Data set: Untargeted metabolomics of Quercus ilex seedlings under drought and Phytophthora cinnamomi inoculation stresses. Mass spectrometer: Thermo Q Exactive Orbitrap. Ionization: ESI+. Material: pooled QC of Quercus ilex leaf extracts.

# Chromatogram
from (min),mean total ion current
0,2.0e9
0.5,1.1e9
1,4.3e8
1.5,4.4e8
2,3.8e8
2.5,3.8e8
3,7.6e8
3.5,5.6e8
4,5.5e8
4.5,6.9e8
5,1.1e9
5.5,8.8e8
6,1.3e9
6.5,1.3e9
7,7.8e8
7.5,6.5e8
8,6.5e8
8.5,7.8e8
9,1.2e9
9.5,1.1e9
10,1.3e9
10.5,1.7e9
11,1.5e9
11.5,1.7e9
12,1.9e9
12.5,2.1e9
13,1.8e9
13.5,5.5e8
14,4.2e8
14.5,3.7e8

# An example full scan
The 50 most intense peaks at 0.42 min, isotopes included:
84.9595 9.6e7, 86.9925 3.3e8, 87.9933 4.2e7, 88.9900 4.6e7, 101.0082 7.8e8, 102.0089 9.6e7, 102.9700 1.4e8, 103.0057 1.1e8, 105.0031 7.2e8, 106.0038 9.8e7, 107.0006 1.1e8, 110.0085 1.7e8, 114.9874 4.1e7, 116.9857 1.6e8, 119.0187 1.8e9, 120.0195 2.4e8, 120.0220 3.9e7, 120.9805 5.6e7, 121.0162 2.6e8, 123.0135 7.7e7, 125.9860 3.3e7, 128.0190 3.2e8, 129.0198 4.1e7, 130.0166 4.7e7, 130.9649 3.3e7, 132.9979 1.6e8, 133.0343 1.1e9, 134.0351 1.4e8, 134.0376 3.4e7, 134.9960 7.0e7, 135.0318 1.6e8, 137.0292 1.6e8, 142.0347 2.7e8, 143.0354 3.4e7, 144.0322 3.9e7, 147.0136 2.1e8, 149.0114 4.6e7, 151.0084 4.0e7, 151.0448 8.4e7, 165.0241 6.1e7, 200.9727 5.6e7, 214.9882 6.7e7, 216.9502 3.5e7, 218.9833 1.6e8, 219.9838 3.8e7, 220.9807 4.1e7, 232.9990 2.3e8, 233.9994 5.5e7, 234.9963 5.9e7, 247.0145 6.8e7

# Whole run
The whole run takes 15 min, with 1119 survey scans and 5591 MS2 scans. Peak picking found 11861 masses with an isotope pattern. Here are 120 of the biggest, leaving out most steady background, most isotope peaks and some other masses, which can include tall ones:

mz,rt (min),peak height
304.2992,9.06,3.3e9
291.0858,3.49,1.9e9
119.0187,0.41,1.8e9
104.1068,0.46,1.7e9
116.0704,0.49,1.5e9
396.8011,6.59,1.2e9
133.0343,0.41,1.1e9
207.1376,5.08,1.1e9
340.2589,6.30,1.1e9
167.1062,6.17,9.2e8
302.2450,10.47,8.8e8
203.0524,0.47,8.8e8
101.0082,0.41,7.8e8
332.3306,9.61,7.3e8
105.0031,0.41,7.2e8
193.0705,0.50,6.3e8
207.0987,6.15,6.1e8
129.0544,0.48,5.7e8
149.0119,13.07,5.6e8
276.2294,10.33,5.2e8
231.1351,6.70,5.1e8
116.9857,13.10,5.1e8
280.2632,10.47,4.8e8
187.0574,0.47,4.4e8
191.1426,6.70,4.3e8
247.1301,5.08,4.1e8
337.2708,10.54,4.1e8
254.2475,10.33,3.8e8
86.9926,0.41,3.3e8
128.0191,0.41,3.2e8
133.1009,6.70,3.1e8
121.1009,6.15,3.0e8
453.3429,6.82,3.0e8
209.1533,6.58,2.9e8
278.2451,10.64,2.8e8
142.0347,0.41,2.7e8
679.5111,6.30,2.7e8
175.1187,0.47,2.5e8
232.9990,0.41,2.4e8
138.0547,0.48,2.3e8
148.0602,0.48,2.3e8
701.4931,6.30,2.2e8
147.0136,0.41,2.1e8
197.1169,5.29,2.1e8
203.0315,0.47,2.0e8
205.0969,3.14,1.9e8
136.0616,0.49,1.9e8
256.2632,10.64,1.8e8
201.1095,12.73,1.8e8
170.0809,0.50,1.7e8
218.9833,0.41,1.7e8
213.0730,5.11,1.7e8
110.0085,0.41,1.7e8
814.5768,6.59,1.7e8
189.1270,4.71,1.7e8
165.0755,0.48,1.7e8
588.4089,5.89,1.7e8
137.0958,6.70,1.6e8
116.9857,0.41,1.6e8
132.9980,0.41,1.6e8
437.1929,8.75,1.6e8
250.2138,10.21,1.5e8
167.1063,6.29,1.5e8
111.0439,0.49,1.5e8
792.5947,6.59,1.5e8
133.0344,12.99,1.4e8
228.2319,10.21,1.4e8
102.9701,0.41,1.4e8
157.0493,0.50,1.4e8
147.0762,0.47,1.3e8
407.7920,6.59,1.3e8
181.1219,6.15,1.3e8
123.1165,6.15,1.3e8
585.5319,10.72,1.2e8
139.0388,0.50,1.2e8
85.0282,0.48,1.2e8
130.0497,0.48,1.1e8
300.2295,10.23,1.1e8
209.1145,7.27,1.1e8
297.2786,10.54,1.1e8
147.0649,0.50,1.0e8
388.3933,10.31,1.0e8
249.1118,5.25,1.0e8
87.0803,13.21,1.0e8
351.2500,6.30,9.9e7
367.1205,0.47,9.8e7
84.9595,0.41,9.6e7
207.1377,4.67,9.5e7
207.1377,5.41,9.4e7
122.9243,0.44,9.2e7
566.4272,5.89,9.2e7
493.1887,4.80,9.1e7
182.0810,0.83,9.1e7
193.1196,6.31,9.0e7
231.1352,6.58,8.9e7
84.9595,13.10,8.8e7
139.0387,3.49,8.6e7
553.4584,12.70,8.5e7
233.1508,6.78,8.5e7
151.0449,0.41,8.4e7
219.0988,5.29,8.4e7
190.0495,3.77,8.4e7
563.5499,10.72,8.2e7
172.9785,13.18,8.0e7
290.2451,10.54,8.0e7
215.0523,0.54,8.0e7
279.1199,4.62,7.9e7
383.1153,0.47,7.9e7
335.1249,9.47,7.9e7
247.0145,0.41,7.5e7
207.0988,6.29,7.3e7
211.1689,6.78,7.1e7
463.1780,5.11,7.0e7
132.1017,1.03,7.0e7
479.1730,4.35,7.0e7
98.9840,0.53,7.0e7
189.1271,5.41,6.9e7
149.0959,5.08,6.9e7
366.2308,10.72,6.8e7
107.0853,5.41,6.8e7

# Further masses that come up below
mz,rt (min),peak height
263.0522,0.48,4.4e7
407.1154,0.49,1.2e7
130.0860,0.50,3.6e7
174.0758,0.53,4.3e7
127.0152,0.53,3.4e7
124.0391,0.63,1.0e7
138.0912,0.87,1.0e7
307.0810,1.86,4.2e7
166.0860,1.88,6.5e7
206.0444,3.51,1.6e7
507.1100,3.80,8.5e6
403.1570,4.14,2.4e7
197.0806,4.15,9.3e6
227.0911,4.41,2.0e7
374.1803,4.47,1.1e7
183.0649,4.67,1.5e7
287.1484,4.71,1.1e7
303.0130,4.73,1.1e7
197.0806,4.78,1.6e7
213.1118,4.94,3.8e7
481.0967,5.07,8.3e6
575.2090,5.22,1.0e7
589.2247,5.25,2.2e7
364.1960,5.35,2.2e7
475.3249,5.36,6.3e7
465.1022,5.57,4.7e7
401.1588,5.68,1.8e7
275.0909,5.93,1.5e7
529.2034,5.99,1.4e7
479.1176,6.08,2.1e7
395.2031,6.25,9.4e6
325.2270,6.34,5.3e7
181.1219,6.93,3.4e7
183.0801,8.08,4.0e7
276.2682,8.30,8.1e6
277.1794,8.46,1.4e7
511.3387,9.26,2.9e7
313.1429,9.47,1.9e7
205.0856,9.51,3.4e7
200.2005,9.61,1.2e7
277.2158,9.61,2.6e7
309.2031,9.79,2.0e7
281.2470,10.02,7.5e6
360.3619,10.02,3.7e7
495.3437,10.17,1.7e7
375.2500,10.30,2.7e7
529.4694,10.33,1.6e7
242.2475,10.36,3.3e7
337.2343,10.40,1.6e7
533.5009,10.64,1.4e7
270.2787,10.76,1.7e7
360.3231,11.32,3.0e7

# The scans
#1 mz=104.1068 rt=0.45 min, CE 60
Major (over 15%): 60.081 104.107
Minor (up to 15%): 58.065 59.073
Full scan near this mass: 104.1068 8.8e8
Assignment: Tentatively Choline, C[N+](C)(C)CCO or a related isomer (C5H14NO, [M]+). (p = 0.62). Likely class: Organonitrogen compounds.
Ranked candidates for C5H14NO [M]+: Choline, C[N+](C)(C)CCO: 47% | not listed: 53%
Annotated peaks: 104.107 C5H14NO+ precursor | 60.081 C3H10N+ (loss of C2H4O) | 58.065 C3H8N+ (loss of C2H6O)

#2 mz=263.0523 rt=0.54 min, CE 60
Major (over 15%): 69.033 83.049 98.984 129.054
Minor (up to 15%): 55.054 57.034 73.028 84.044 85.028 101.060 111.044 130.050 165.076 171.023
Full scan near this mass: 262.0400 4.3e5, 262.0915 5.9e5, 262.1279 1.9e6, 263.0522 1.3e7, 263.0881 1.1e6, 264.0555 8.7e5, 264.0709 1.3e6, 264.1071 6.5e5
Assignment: Level 3: C6H15O9P | [M+H]+ | Sorbitol-6-phosphate or isomer | OCC(O)C(O)C(O)C(O)COP(=O)(O)O. Belongs to Organic oxygen compounds / Organooxygen compounds.
Annotated peaks: 165.076 C6H13O5+ (loss of H3PO4) | 129.054 C6H9O3+ | 111.044 C6H7O2+ | 98.984 H4O4P+ (loss of C6H12O5) | 85.028 C4H5O2+ | 83.049 C5H7O+ | 73.028 C3H5O2+ | 69.033 C4H5O+ | 57.034 C3H5O+ | 55.054 C4H7+

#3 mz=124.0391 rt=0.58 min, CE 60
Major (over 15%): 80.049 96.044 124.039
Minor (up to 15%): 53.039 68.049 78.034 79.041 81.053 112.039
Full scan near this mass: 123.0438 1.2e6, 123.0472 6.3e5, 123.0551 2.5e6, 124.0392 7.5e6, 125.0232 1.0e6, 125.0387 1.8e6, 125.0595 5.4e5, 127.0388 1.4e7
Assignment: Neutral formula C6H5NO2 ([M+H]+); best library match nicotinic acid, SMILES O=C(O)c1cccnc1. The isomer Isonicotinic acid (O=C(O)c1ccncc1) fits about as well. Belongs to Organoheterocyclic compounds > Pyridines and derivatives.
Annotated peaks: 124.039 C6H6NO2+ precursor | 96.044 C5H6NO+ (loss of CO) | 80.049 C5H6N+ (loss of CO2) | 78.034 C5H4N+ (loss of CH2O2) | 68.049 C4H6N+ (loss of C2O2) | 53.039 C4H5+ (loss of C2HNO2)

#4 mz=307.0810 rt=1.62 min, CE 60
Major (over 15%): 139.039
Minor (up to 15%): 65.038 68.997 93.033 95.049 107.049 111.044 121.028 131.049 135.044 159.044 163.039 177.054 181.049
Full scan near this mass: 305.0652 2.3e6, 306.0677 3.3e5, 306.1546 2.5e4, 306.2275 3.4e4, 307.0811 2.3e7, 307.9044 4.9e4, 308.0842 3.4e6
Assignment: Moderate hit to Epigallocatechin, C1c2c(O)cc(O)cc2OC(c2cc(O)c(O)c(O)c2)C1O; C15H14O7 as [M+H]+. The formula is firmer than the structure. Class: Flavonoids.
Annotated peaks: 181.049 C9H9O4+ (loss of C6H6O3) | 177.054 C10H9O3+ (loss of C5H6O4) | 163.039 C9H7O3+ (loss of C6H8O4) | 159.044 C10H7O2+ (loss of C5H8O5) | 139.039 C7H7O3+ (loss of C8H8O4) | 135.044 C8H7O2+ (loss of C7H8O5) | 111.044 C6H7O2+ (loss of C9H8O5) | 95.049 C6H7O+

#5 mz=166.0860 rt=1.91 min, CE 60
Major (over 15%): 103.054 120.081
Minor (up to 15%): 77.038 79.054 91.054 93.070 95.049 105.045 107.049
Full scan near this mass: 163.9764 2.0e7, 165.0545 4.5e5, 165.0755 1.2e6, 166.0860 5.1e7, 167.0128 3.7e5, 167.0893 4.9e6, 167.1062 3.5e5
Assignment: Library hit: Phenylalanine; C9H11NO2; [M+H]+; c1ccc(CC(N)C(=O)O)cc1. Isomers are not excluded. Class: Organic acids and derivatives / Carboxylic acids and derivatives.
Annotated peaks: 120.081 C8H10N+ phenylalanine immonium | 107.049 C7H7O+ (loss of C2H5NO) | 103.054 C8H7+ (loss of CH5NO2) | 95.049 C6H7O+ (loss of C3H5NO) | 93.070 C7H9+ from *Cc1ccccc1 | 91.054 C7H7+ benzyl/tropylium | 79.054 C6H7+ from *c1ccccc1

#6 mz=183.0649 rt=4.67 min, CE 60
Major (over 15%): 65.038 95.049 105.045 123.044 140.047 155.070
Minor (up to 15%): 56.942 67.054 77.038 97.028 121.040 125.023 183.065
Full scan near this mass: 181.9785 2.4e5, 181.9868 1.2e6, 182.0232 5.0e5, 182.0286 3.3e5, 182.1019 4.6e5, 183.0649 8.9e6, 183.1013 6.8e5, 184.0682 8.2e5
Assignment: Neutral formula C9H10O4 ([M+H]+); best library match Syringaldehyde, SMILES COc1cc(C=O)cc(OC)c1O. Compound class: Benzenoids > Phenols.
Annotated peaks: 183.065 C9H11O4+ precursor | 155.070 C8H11O3+ (loss of CO) | 140.047 C7H8O3+• | 125.023 C6H5O3+ (loss of C3H6O) | 123.044 C7H7O2+ (loss of C2H4O2) | 95.049 C6H7O+ (loss of C3H4O3) | 77.038 C6H5+ phenyl | 67.054 C5H7+ (loss of C4H4O4) | 65.038 C5H5+ (loss of C4H6O4)

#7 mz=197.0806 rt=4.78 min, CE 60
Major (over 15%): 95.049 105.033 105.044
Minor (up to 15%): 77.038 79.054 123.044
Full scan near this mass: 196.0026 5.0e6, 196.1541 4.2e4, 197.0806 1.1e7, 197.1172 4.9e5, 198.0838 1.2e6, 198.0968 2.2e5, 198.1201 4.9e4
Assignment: Tentatively 2,3-dihydroxypropyl benzoate, O=C(OCC(O)CO)c1ccccc1 (C10H12O4, [M+H]+). (p = 0.54). Likely class: Benzene and substituted derivatives.
Ranked candidates for C10H12O4 [M+H]+: 2,3-dihydroxypropyl benzoate, O=C(OCC(O)CO)c1ccccc1: 54% | not listed: 46%
Annotated peaks: 105.033 C7H5O+ (loss of C3H8O3) | 95.049 C6H7O+ (loss of C4H6O3) | 79.054 C6H7+ (loss of C4H6O4) | 77.038 C6H5+ (loss of C4H8O4)

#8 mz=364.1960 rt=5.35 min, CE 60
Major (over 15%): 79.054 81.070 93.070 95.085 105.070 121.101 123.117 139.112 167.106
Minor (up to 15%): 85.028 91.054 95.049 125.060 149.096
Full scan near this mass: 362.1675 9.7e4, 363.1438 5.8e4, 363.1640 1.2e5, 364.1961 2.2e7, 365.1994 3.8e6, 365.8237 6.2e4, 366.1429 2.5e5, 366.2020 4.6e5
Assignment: Formula C16H26O8, ion [M+NH4]+. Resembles [(2S,3R,4S,5S,6R)-3,4,5-trihydroxy-6-(hydroxymethyl)oxan-2-yl] (2E,6E)-8-hydroxy-2,6-dimethylocta-2,6-dienoate (CC(=CCO)CCC=C(C)C(=O)OC1OC(CO)C(O)C(O)C1O) but not peak for peak; possibly an isomer. Compound class: Prenol lipids.
Annotated peaks: 167.106 C10H15O2+ (loss of C6H15NO6) | 149.096 C10H13O+ | 139.112 C9H15O+ | 125.060 C7H9O2+ | 123.117 C9H15+ | 121.101 C9H13+ | 105.070 C8H9+ | 95.085 C7H11+ | 95.049 C6H7O+ | 93.070 C7H9+ | 91.054 C7H7+ | 85.028 C4H5O2+ | 81.070 C6H9+ | 79.054 C6H7+

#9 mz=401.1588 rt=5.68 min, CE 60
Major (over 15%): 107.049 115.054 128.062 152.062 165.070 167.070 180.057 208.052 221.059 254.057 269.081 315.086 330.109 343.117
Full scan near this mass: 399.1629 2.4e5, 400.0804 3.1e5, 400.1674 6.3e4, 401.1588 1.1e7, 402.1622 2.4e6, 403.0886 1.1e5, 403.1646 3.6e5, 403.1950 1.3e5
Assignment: Likely syringaresinol, COc1cc(C2OCC3C(c4cc(OC)c(O)c(OC)c4)OCC23)cc(OC)c1O or a close isomer (C22H26O8, [M+H-H2O]+). (p = 0.72).
Ranked candidates: syringaresinol, COc1cc(C2OCC3C(c4cc(OC)c(O)c(OC)c4)OCC23)cc(OC)c1O as [M+H-H2O]+: 29% | COc1cc(-c2oc(-c3cc(OC)c(O)c(OC)c3)c(C)c2C)cc(OC)c1O as [M+H]+: 4% | not listed: 67%
Annotated peaks: 343.117 C19H19O6+ (loss of C3H6O) | 330.109 C18H18O6+• | 315.086 C17H15O6+ (loss of C5H10O) | 269.081 C16H13O4+ (loss of C6H12O3) | 254.057 C15H10O4+• | 221.059 C15H9O2+ (loss of C7H16O5) | 208.052 C14H8O2+• | 180.057 C13H8O+• | 167.070 C9H11O3+ | 165.070 C13H9+ | 152.062 C12H8+• | 128.062 C10H8+• | 115.054 C9H7+ | 107.049 C7H7O+

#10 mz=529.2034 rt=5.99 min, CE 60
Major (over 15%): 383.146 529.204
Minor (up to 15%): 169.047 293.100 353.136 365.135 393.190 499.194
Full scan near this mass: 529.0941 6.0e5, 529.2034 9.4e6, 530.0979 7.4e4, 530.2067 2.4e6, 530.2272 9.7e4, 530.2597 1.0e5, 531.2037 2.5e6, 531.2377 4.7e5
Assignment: Likely Icariside E4, COc1cc(C2Oc3c(OC)cc(CCCO)cc3C2CO)ccc1OC1OC(C)C(O)C(O)C1O or a close isomer (C26H34O10, [M+Na]+). (p = 0.72).
Annotated peaks: 529.204 C26H34NaO10+ precursor | 383.146 C20H24NaO6+ (loss of C6H10O4) | 365.135 C20H22NaO5+ (loss of C6H12O5) | 353.136 C19H22NaO5+ (loss of C7H12O5)

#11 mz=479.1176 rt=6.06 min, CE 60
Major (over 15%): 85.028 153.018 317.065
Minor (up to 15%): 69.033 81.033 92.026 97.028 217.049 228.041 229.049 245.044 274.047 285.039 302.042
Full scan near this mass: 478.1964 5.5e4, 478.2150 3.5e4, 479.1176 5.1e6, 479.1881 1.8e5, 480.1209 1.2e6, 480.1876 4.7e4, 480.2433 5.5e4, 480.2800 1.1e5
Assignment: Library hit: Isorhamnetin-3-O-glucoside; C22H22O12; [M+H]+; COc1cc(-c2oc3cc(O)cc(O)c3c(=O)c2OC2OC(CO)C(O)C(O)C2O)ccc1O. Isomers are not excluded. Compound class: Phenylpropanoids and polyketides > Flavonoids.
Annotated peaks: 317.065 C16H13O7+ (loss of C6H10O5) | 302.042 C15H10O7+• | 285.039 C15H9O6+ (loss of C7H14O6) | 245.044 C13H9O5+ | 229.049 C13H9O4+ | 217.049 C12H9O4+ | 153.018 C7H5O4+ | 97.028 C5H5O2+ | 85.028 C4H5O2+ | 81.033 C5H5O+ | 69.033 C4H5O+

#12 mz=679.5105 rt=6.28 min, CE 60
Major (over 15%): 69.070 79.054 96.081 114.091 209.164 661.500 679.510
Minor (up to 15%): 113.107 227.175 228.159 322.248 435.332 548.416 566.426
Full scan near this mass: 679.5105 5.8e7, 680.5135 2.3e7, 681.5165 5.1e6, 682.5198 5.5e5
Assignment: Likely O=C1CCCCCNC(=O)CCCCCNC(=O)CCCCCNC(=O)CCCCCNC(=O)CCCCCNC(=O)CCCCCN1 (C36H66N6O6, [M+H]+). (p = 0.73). Likely class: Lactams.
Ranked candidates for C36H66N6O6 [M+H]+: O=C1CCCCCNC(=O)CCCCCNC(=O)CCCCCNC(=O)CCCCCNC(=O)CCCCCNC(=O)CCCCCN1: 73% | not listed: 27%
Annotated peaks: 679.510 C36H67N6O6+ precursor | 661.500 C36H65N6O5+ (loss of H2O) | 548.416 C30H54N5O4+ (loss of C6H13NO2) | 435.332 C24H43N4O3+ | 322.248 C18H32N3O2+ | 228.159 C12H22NO3+ | 209.164 C12H21N2O+ | 114.091 C6H12NO+ | 113.107 C6H13N2+ | 96.081 C6H10N+ | 79.054 C6H7+ | 69.070 C5H9+

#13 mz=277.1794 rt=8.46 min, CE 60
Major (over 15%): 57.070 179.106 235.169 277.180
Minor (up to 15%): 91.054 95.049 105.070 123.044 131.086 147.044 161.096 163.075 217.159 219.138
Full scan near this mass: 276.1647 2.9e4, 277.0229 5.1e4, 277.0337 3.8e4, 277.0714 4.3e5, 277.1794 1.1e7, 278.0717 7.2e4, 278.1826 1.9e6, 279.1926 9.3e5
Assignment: Tentatively (2,6-ditert-butyl-4-formylphenyl) acetate, CC(=O)Oc1c(C(C)(C)C)cc(C=O)cc1C(C)(C)C or a related isomer (C17H24O3, [M+H]+). (p = 0.50).
Ranked candidates for C17H24O3 [M+H]+: (2,6-ditert-butyl-4-formylphenyl) acetate, CC(=O)Oc1c(C(C)(C)C)cc(C=O)cc1C(C)(C)C: 21% | (2,4-ditert-butyl-6-formylphenyl) acetate, CC(=O)Oc1c(C=O)cc(C(C)(C)C)cc1C(C)(C)C: 5% | (3,6-ditert-butyl-2-formylphenyl) acetate, CC(=O)Oc1c(C(C)(C)C)ccc(C(C)(C)C)c1C=O: 3% | CC(=O)OC=C1C=C(C(C)(C)C)C(=O)C(C(C)(C)C)=C1: 3% | not listed: 68%
Annotated peaks: 277.180 C17H25O3+ precursor | 235.169 C15H23O2+ (loss of C2H2O) | 219.138 C14H19O2+ (loss of C3H6O) | 179.106 C11H15O2+ (loss of C6H10O) | 57.070 C4H9+

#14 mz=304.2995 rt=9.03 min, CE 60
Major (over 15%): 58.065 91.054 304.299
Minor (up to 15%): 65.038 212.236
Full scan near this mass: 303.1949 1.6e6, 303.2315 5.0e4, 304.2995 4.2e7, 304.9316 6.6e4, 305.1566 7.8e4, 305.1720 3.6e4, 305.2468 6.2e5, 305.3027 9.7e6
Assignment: Benzododecinium, CCCCCCCCCCCC[N+](C)(C)Cc1ccccc1 or a close isomer (C21H38N, [M]+). (p = 0.97). Likely class: Benzene and substituted derivatives.
Annotated peaks: 304.299 C21H38N+ precursor | 212.236 C14H30N+ (loss of C7H8) | 91.054 C7H7+ | 65.038 C5H5+ | 58.065 C3H8N+

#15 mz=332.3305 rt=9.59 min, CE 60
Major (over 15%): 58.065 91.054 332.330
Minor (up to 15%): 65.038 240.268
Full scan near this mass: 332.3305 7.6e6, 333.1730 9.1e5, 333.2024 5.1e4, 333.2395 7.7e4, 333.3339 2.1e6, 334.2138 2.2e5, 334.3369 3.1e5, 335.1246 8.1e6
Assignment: Benzyl-dimethyl-tetradecylammonium, CCCCCCCCCCCCCC[N+](C)(C)Cc1ccccc1 or a close isomer (C23H42N, [M]+). (p = 0.95). Likely class: Benzene and substituted derivatives.
Annotated peaks: 332.330 C23H42N+ precursor | 240.268 C16H34N+ (loss of C7H8) | 91.054 C7H7+ | 65.038 C5H5+ | 58.065 C3H8N+

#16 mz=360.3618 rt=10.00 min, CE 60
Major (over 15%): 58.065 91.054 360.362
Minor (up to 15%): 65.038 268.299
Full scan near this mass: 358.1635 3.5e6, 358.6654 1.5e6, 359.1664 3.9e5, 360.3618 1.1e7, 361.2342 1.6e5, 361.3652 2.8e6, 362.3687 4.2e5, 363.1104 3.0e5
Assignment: Cetalkonium, CCCCCCCCCCCCCCCC[N+](C)(C)Cc1ccccc1 or a close isomer (C25H46N, [M]+). (p = 0.97). Likely class: Benzene and substituted derivatives.
Annotated peaks: 360.362 C25H46N+ precursor | 268.299 C18H38N+ (loss of C7H8) | 91.054 C7H7+ | 65.038 C5H5+ | 58.065 C3H8N+

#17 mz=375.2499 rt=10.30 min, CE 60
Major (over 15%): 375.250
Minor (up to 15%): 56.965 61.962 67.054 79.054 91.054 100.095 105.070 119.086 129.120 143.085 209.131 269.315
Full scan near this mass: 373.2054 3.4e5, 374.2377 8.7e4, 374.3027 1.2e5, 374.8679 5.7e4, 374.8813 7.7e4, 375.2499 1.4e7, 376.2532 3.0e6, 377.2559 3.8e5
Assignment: Probably MG 18:3, C21H36O4, as [M+Na]+. Another ion of the same compound would help confirm this. (p = 0.73).
Annotated peaks: 375.250 C21H36NaO4+ precursor | 143.085 C11H11+ | 119.086 C9H11+ | 105.070 C8H9+ | 91.054 C7H7+ | 79.054 C6H7+ | 67.054 C5H7+

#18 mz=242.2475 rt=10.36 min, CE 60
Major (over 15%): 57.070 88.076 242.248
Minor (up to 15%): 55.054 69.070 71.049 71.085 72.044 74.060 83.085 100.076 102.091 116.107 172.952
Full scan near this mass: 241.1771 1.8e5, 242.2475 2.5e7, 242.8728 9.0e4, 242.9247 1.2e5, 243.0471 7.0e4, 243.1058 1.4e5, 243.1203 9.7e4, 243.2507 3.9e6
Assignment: Tentatively Pentadecanamide, CCCCCCCCCCCCCCC(N)=O or a related isomer (C15H31NO, [M+H]+). (p = 0.53). Likely class: Fatty Acyls.
Ranked candidates for C15H31NO [M+H]+: Pentadecanamide, CCCCCCCCCCCCCCC(N)=O: 29% | not listed: 71%
Annotated peaks: 242.248 C15H32NO+ precursor | 116.107 C6H14NO+ (loss of C9H18) | 102.091 C5H12NO+ (loss of C10H20) | 100.076 C5H10NO+ (loss of C10H22) | 88.076 C4H10NO+ (loss of C11H22) | 83.085 C6H11+ (loss of C9H21NO) | 74.060 C3H8NO+ (loss of C12H24) | 72.044 C3H6NO+ (loss of C12H26) | 71.085 C5H11+ (loss of C10H21NO) | 71.049 C4H7O+ (loss of C11H25N) | 69.070 C5H9+ (loss of C10H23NO) | 57.070 C4H9+ (loss of C11H23NO) | 55.054 C4H7+ (loss of C11H25NO)

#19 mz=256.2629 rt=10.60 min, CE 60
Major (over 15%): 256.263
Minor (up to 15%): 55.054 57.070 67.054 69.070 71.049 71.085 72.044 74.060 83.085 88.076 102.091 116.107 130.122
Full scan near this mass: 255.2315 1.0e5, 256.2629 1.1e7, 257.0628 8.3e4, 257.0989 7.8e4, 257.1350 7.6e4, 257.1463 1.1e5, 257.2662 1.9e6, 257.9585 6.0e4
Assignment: Level 2: Palmitamide | C16H33NO | [M+H]+ | CCCCCCCCCCCCCCCC(N)=O Shorthand FA 16:0 amide. Chain, branch and double-bond positions are not determined. (Lipids and lipid-like molecules > Fatty Acyls).
Annotated peaks: 256.263 C16H34NO+ precursor | 130.122 C7H16NO+ (loss of C9H18) | 116.107 C6H14NO+ (loss of C10H20) | 102.091 C5H12NO+ (loss of C11H22) | 88.076 C4H10NO+ (loss of C12H24) | 83.085 C6H11+ (loss of C10H23NO) | 74.060 C3H8NO+ (loss of C13H26) | 71.085 C5H11+ (loss of C11H23NO) | 71.049 C4H7O+ (loss of C12H27N) | 69.070 C5H9+ (loss of C11H25NO) | 67.054 C5H7+ | 57.070 C4H9+ (loss of C12H25NO) | 55.054 C4H7+

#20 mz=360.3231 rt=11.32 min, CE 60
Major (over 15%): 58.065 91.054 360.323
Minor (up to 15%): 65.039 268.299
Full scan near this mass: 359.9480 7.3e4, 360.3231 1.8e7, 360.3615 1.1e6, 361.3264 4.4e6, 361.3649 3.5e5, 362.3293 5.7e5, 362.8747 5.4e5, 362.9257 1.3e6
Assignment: Tentatively the lipid FA 22:1 amide (C22H43NO, [M+Na]+). Another ion of the same compound would help confirm this. (p = 0.54).
Annotated peaks: 360.323 C22H43NNaO+ precursor | 268.299 C18H38N+ (loss of C4H5NaO) | 91.054 C7H7+ | 65.039 C5H5+ | 58.065 C3H8N+

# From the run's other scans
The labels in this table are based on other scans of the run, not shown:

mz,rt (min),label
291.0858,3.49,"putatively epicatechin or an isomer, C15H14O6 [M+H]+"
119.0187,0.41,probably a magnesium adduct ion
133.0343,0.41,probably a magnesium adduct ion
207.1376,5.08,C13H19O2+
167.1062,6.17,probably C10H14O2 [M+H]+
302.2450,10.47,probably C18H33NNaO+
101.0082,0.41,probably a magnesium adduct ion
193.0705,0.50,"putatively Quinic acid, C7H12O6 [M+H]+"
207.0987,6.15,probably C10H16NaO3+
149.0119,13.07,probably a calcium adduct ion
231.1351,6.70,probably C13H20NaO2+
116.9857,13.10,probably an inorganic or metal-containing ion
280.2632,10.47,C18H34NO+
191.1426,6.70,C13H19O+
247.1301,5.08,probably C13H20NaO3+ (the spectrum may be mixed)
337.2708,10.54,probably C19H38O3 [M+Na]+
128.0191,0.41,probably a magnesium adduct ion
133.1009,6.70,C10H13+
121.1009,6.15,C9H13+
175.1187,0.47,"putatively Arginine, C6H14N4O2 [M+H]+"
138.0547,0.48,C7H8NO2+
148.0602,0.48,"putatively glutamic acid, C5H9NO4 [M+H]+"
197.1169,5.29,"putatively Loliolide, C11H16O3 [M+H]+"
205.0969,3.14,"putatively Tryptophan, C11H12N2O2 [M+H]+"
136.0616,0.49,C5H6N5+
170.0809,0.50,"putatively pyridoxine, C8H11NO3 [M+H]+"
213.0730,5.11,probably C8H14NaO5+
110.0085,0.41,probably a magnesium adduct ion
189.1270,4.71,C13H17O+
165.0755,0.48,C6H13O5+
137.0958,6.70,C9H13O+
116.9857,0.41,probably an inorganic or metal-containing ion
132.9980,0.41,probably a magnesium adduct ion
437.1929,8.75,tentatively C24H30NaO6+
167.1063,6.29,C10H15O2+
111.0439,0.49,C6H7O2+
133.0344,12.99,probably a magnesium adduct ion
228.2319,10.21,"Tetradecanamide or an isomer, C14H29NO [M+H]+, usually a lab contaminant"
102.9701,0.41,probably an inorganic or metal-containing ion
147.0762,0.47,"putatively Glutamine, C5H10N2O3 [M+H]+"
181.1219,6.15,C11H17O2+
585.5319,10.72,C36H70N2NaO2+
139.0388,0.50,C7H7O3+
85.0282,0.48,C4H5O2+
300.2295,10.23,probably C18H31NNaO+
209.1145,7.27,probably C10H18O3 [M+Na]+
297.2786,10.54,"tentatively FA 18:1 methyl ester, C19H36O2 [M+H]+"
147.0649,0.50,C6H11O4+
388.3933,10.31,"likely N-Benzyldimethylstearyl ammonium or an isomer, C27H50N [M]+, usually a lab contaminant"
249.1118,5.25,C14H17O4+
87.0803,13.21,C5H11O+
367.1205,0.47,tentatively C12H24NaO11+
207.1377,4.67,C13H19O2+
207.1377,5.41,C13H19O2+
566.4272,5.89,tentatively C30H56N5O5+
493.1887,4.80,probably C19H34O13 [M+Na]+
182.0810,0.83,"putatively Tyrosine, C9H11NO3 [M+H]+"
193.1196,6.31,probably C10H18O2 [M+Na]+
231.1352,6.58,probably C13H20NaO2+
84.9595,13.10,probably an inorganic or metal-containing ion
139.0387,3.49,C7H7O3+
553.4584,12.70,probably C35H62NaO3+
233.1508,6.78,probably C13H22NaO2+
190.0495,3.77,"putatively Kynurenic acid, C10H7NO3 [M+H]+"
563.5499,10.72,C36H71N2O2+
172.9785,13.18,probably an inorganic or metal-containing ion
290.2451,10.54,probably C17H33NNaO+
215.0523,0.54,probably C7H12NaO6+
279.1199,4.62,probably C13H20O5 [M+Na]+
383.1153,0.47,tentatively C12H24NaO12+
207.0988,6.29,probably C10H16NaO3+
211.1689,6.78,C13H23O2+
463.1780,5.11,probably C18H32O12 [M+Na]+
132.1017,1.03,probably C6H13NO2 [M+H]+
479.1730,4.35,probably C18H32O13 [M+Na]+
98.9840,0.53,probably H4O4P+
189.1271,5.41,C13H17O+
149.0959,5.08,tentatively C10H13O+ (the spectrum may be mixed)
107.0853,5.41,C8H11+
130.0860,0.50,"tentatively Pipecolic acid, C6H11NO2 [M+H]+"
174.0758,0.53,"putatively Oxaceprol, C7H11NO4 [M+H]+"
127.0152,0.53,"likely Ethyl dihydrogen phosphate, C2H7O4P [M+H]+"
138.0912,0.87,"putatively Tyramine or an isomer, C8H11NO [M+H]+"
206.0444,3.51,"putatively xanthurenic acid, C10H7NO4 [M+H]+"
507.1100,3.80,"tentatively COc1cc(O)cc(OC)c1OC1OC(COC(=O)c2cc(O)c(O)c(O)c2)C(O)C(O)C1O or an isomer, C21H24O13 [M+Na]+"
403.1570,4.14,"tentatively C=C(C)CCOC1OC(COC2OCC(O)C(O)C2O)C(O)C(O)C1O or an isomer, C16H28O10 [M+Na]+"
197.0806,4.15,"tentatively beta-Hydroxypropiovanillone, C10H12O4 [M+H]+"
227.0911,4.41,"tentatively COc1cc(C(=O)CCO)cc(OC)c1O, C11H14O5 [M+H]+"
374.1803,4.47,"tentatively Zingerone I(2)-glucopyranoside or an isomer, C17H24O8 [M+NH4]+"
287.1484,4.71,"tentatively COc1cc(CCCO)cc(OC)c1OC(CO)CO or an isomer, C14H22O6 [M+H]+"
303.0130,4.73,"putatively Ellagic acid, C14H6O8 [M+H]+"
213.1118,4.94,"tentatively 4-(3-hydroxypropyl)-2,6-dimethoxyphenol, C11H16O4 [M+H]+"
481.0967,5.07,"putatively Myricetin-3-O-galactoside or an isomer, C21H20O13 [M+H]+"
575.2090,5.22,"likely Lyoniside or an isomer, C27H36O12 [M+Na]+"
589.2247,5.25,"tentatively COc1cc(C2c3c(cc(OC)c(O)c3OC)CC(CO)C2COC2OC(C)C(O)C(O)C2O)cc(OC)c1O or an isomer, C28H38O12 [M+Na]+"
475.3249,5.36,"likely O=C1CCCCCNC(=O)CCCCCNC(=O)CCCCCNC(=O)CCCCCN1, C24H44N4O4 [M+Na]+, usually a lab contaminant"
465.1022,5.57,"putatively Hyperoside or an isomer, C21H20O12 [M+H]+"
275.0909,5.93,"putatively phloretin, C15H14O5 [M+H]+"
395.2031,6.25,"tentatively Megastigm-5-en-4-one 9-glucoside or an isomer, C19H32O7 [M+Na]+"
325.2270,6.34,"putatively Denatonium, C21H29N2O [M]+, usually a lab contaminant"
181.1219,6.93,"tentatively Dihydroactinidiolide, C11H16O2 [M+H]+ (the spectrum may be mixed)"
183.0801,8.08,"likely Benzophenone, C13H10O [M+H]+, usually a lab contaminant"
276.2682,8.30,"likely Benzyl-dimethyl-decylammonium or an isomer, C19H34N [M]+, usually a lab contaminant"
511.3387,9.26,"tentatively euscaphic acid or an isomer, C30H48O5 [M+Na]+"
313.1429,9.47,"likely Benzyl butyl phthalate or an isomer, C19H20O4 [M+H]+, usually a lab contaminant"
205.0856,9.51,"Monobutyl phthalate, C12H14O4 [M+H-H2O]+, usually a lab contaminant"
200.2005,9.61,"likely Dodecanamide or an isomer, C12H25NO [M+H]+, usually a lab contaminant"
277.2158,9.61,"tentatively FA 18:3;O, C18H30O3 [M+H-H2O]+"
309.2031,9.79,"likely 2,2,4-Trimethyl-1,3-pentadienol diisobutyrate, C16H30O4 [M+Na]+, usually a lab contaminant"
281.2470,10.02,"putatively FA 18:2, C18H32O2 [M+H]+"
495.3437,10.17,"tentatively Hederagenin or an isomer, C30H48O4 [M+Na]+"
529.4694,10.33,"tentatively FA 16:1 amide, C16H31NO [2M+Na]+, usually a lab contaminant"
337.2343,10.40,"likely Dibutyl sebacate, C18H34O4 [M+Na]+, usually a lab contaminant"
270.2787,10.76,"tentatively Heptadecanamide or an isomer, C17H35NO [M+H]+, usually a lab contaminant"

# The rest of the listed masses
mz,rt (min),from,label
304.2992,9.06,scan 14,"Benzododecinium or an isomer, C21H38N [M]+, usually a lab contaminant"
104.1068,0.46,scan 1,"tentatively Choline or an isomer, C5H14NO [M]+"
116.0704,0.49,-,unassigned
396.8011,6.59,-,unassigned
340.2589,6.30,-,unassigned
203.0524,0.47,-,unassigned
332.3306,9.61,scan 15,"Benzyl-dimethyl-tetradecylammonium or an isomer, C23H42N [M]+, usually a lab contaminant"
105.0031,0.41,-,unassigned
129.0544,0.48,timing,probably [M+H-2H2O]+ of the molecule that gives 165.0755 (C6H12O5)
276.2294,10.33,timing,"probably [M+Na]+ of the molecule that gives 529.4694 (tentatively FA 16:1 amide), usually a lab contaminant"
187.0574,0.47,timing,probably [M+Na]+ of the molecule that gives 165.0755 (C6H12O5)
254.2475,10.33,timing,"probably [M+H]+ of the molecule that gives 529.4694 (tentatively FA 16:1 amide), usually a lab contaminant"
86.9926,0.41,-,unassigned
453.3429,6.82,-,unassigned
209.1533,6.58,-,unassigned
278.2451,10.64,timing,"probably [M+Na]+ of the molecule that gives 256.2632 (putatively Palmitamide or an isomer), usually a lab contaminant"
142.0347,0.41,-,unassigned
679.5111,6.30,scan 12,"likely O=C1CCCCCNC(=O)CCCCCNC(=O)CCCCCNC(=O)CCCCCNC(=O)CCCCCNC(=O)CCCCCN1, C36H66N6O6 [M+H]+, usually a lab contaminant"
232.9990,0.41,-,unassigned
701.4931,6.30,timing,"probably [M+Na]+ of the molecule that gives 679.5111 (C36H66N6O6), usually a lab contaminant"
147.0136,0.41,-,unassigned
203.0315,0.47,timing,probably [M+K]+ of the molecule that gives 165.0755 (C6H12O5)
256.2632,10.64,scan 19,"putatively Palmitamide or an isomer, C16H33NO [M+H]+, usually a lab contaminant"
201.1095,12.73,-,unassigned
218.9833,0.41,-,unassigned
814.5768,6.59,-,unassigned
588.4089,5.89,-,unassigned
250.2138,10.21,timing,"probably [M+Na]+ of the molecule that gives 228.2319 (Tetradecanamide or an isomer), usually a lab contaminant"
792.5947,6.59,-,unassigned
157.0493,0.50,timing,probably [M+H-2H2O]+ of the molecule that gives 193.0705 (putatively Quinic acid)
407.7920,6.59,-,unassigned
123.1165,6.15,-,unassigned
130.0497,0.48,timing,probably [M+H-H2O]+ of the molecule that gives 148.0602 (putatively glutamic acid)
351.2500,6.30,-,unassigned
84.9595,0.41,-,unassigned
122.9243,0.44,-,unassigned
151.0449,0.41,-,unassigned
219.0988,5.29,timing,probably [M+Na]+ of the molecule that gives 197.1169 (putatively Loliolide)
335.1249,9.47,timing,"probably [M+Na]+ of the molecule that gives 313.1429 (likely Benzyl butyl phthalate or an isomer), usually a lab contaminant"
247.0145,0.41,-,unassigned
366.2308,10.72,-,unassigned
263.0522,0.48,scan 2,"tentatively Sorbitol-6-phosphate or an isomer, C6H15O9P [M+H]+"
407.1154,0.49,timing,probably [2M+Na]+ of the molecule that gives 193.0705 (putatively Quinic acid)
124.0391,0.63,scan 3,"putatively nicotinic acid or an isomer, C6H5NO2 [M+H]+"
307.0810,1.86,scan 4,"tentatively Epigallocatechin or an isomer, C15H14O7 [M+H]+"
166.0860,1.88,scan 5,"putatively Phenylalanine, C9H11NO2 [M+H]+"
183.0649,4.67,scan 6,"putatively Syringaldehyde, C9H10O4 [M+H]+"
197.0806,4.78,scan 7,"tentatively 2,3-dihydroxypropyl benzoate, C10H12O4 [M+H]+"
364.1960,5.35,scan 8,"tentatively [(2S,3R,4S,5S,6R)-3,4,5-trihydroxy-6-(hydroxymethyl)oxan-2-yl] (2E,6E)-8-hydroxy-2,6-dimethylocta-2,6-dienoate or an isomer, C16H26O8 [M+NH4]+"
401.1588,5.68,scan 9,"likely syringaresinol or an isomer, C22H26O8 [M+H-H2O]+"
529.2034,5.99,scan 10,"likely Icariside E4 or an isomer, C26H34O10 [M+Na]+"
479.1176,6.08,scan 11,"putatively Isorhamnetin-3-O-glucoside or an isomer, C22H22O12 [M+H]+"
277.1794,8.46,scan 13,"tentatively (2,6-ditert-butyl-4-formylphenyl) acetate or an isomer, C17H24O3 [M+H]+, usually a lab contaminant"
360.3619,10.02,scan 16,"Cetalkonium or an isomer, C25H46N [M]+, usually a lab contaminant"
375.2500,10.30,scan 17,"likely MG 18:3, C21H36O4 [M+Na]+"
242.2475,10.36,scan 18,"tentatively Pentadecanamide or an isomer, C15H31NO [M+H]+"
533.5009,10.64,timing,"probably [2M+Na]+ of the molecule that gives 256.2632 (putatively Palmitamide or an isomer), usually a lab contaminant"
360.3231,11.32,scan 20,"tentatively FA 22:1 amide, C22H43NO [M+Na]+, usually a lab contaminant"

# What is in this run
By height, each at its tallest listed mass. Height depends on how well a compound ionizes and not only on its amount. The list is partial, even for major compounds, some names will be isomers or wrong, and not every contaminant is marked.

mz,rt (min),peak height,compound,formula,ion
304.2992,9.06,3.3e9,"Benzododecinium or an isomer, usually a lab contaminant",C21H38N,[M]+
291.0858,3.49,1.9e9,putatively epicatechin or an isomer,C15H14O6,[M+H]+
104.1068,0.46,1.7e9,tentatively Choline or an isomer,C5H14NO,[M]+
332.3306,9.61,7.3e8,"Benzyl-dimethyl-tetradecylammonium or an isomer, usually a lab contaminant",C23H42N,[M]+
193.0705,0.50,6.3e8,putatively Quinic acid,C7H12O6,[M+H]+
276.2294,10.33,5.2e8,"tentatively FA 16:1 amide, usually a lab contaminant",C16H31NO,probably [M+Na]+
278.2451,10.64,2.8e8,"putatively Palmitamide or an isomer, usually a lab contaminant",C16H33NO,probably [M+Na]+
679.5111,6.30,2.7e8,"likely O=C1CCCCCNC(=O)CCCCCNC(=O)CCCCCNC(=O)CCCCCNC(=O)CCCCCNC(=O)CCCCCN1, usually a lab contaminant",C36H66N6O6,[M+H]+
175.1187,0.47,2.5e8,putatively Arginine,C6H14N4O2,[M+H]+
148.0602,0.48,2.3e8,putatively glutamic acid,C5H9NO4,[M+H]+
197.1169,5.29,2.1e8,putatively Loliolide,C11H16O3,[M+H]+
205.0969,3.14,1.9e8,putatively Tryptophan,C11H12N2O2,[M+H]+
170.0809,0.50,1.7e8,putatively pyridoxine,C8H11NO3,[M+H]+
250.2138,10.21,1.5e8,"Tetradecanamide or an isomer, usually a lab contaminant",C14H29NO,probably [M+Na]+
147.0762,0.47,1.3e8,putatively Glutamine,C5H10N2O3,[M+H]+
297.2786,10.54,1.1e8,tentatively FA 18:1 methyl ester,C19H36O2,[M+H]+
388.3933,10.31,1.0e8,"likely N-Benzyldimethylstearyl ammonium or an isomer, usually a lab contaminant",C27H50N,[M]+
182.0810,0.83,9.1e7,putatively Tyrosine,C9H11NO3,[M+H]+
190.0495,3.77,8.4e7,putatively Kynurenic acid,C10H7NO3,[M+H]+
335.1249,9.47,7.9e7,"likely Benzyl butyl phthalate or an isomer, usually a lab contaminant",C19H20O4,probably [M+Na]+
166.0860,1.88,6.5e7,putatively Phenylalanine,C9H11NO2,[M+H]+
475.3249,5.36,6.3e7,"likely O=C1CCCCCNC(=O)CCCCCNC(=O)CCCCCNC(=O)CCCCCN1, usually a lab contaminant",C24H44N4O4,[M+Na]+
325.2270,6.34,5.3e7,"putatively Denatonium, usually a lab contaminant",C21H29N2O,[M]+
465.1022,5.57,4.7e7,putatively Hyperoside or an isomer,C21H20O12,[M+H]+
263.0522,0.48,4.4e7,tentatively Sorbitol-6-phosphate or an isomer,C6H15O9P,[M+H]+
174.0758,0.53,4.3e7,putatively Oxaceprol,C7H11NO4,[M+H]+
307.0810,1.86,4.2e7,tentatively Epigallocatechin or an isomer,C15H14O7,[M+H]+
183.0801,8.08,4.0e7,"likely Benzophenone, usually a lab contaminant",C13H10O,[M+H]+
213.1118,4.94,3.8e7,"tentatively 4-(3-hydroxypropyl)-2,6-dimethoxyphenol",C11H16O4,[M+H]+
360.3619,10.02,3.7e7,"Cetalkonium or an isomer, usually a lab contaminant",C25H46N,[M]+
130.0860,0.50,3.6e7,tentatively Pipecolic acid,C6H11NO2,[M+H]+
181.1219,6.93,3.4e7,tentatively Dihydroactinidiolide (the spectrum may be mixed),C11H16O2,[M+H]+
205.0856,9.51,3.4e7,"Monobutyl phthalate, usually a lab contaminant",C12H14O4,[M+H-H2O]+
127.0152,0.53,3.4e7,likely Ethyl dihydrogen phosphate,C2H7O4P,[M+H]+
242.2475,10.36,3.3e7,tentatively Pentadecanamide or an isomer,C15H31NO,[M+H]+
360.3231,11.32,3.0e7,"tentatively FA 22:1 amide, usually a lab contaminant",C22H43NO,[M+Na]+
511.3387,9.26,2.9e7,tentatively euscaphic acid or an isomer,C30H48O5,[M+Na]+
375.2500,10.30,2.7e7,likely MG 18:3,C21H36O4,[M+Na]+
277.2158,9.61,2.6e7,tentatively FA 18:3;O,C18H30O3,[M+H-H2O]+
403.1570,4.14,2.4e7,tentatively C=C(C)CCOC1OC(COC2OCC(O)C(O)C2O)C(O)C(O)C1O or an isomer,C16H28O10,[M+Na]+
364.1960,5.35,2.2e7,"tentatively [(2S,3R,4S,5S,6R)-3,4,5-trihydroxy-6-(hydroxymethyl)oxan-2-yl] (2E,6E)-8-hydroxy-2,6-dimethylocta-2,6-dienoate or an isomer",C16H26O8,[M+NH4]+
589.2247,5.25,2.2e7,tentatively COc1cc(C2c3c(cc(OC)c(O)c3OC)CC(CO)C2COC2OC(C)C(O)C(O)C2O)cc(OC)c1O or an isomer,C28H38O12,[M+Na]+
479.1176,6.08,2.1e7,putatively Isorhamnetin-3-O-glucoside or an isomer,C22H22O12,[M+H]+
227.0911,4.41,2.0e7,tentatively COc1cc(C(=O)CCO)cc(OC)c1O,C11H14O5,[M+H]+
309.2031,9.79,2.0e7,"likely 2,2,4-Trimethyl-1,3-pentadienol diisobutyrate, usually a lab contaminant",C16H30O4,[M+Na]+
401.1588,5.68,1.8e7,likely syringaresinol or an isomer,C22H26O8,[M+H-H2O]+
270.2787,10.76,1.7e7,"tentatively Heptadecanamide or an isomer, usually a lab contaminant",C17H35NO,[M+H]+
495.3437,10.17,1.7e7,tentatively Hederagenin or an isomer,C30H48O4,[M+Na]+
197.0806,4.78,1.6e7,"tentatively 2,3-dihydroxypropyl benzoate",C10H12O4,[M+H]+
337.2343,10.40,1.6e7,"likely Dibutyl sebacate, usually a lab contaminant",C18H34O4,[M+Na]+
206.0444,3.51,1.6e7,putatively xanthurenic acid,C10H7NO4,[M+H]+
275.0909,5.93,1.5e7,putatively phloretin,C15H14O5,[M+H]+
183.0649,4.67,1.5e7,putatively Syringaldehyde,C9H10O4,[M+H]+
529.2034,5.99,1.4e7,likely Icariside E4 or an isomer,C26H34O10,[M+Na]+
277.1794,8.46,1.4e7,"tentatively (2,6-ditert-butyl-4-formylphenyl) acetate or an isomer, usually a lab contaminant",C17H24O3,[M+H]+
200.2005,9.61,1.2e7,"likely Dodecanamide or an isomer, usually a lab contaminant",C12H25NO,[M+H]+
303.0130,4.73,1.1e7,putatively Ellagic acid,C14H6O8,[M+H]+
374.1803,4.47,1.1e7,tentatively Zingerone I(2)-glucopyranoside or an isomer,C17H24O8,[M+NH4]+
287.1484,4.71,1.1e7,tentatively COc1cc(CCCO)cc(OC)c1OC(CO)CO or an isomer,C14H22O6,[M+H]+
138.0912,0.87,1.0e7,putatively Tyramine or an isomer,C8H11NO,[M+H]+
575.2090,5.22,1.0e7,likely Lyoniside or an isomer,C27H36O12,[M+Na]+
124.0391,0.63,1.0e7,putatively nicotinic acid or an isomer,C6H5NO2,[M+H]+
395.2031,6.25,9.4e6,tentatively Megastigm-5-en-4-one 9-glucoside or an isomer,C19H32O7,[M+Na]+
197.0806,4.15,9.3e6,tentatively beta-Hydroxypropiovanillone,C10H12O4,[M+H]+
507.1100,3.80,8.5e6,tentatively COc1cc(O)cc(OC)c1OC1OC(COC(=O)c2cc(O)c(O)c(O)c2)C(O)C(O)C1O or an isomer,C21H24O13,[M+Na]+
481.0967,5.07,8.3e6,putatively Myricetin-3-O-galactoside or an isomer,C21H20O13,[M+H]+
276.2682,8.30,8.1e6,"likely Benzyl-dimethyl-decylammonium or an isomer, usually a lab contaminant",C19H34N,[M]+
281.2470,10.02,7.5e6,putatively FA 18:2,C18H32O2,[M+H]+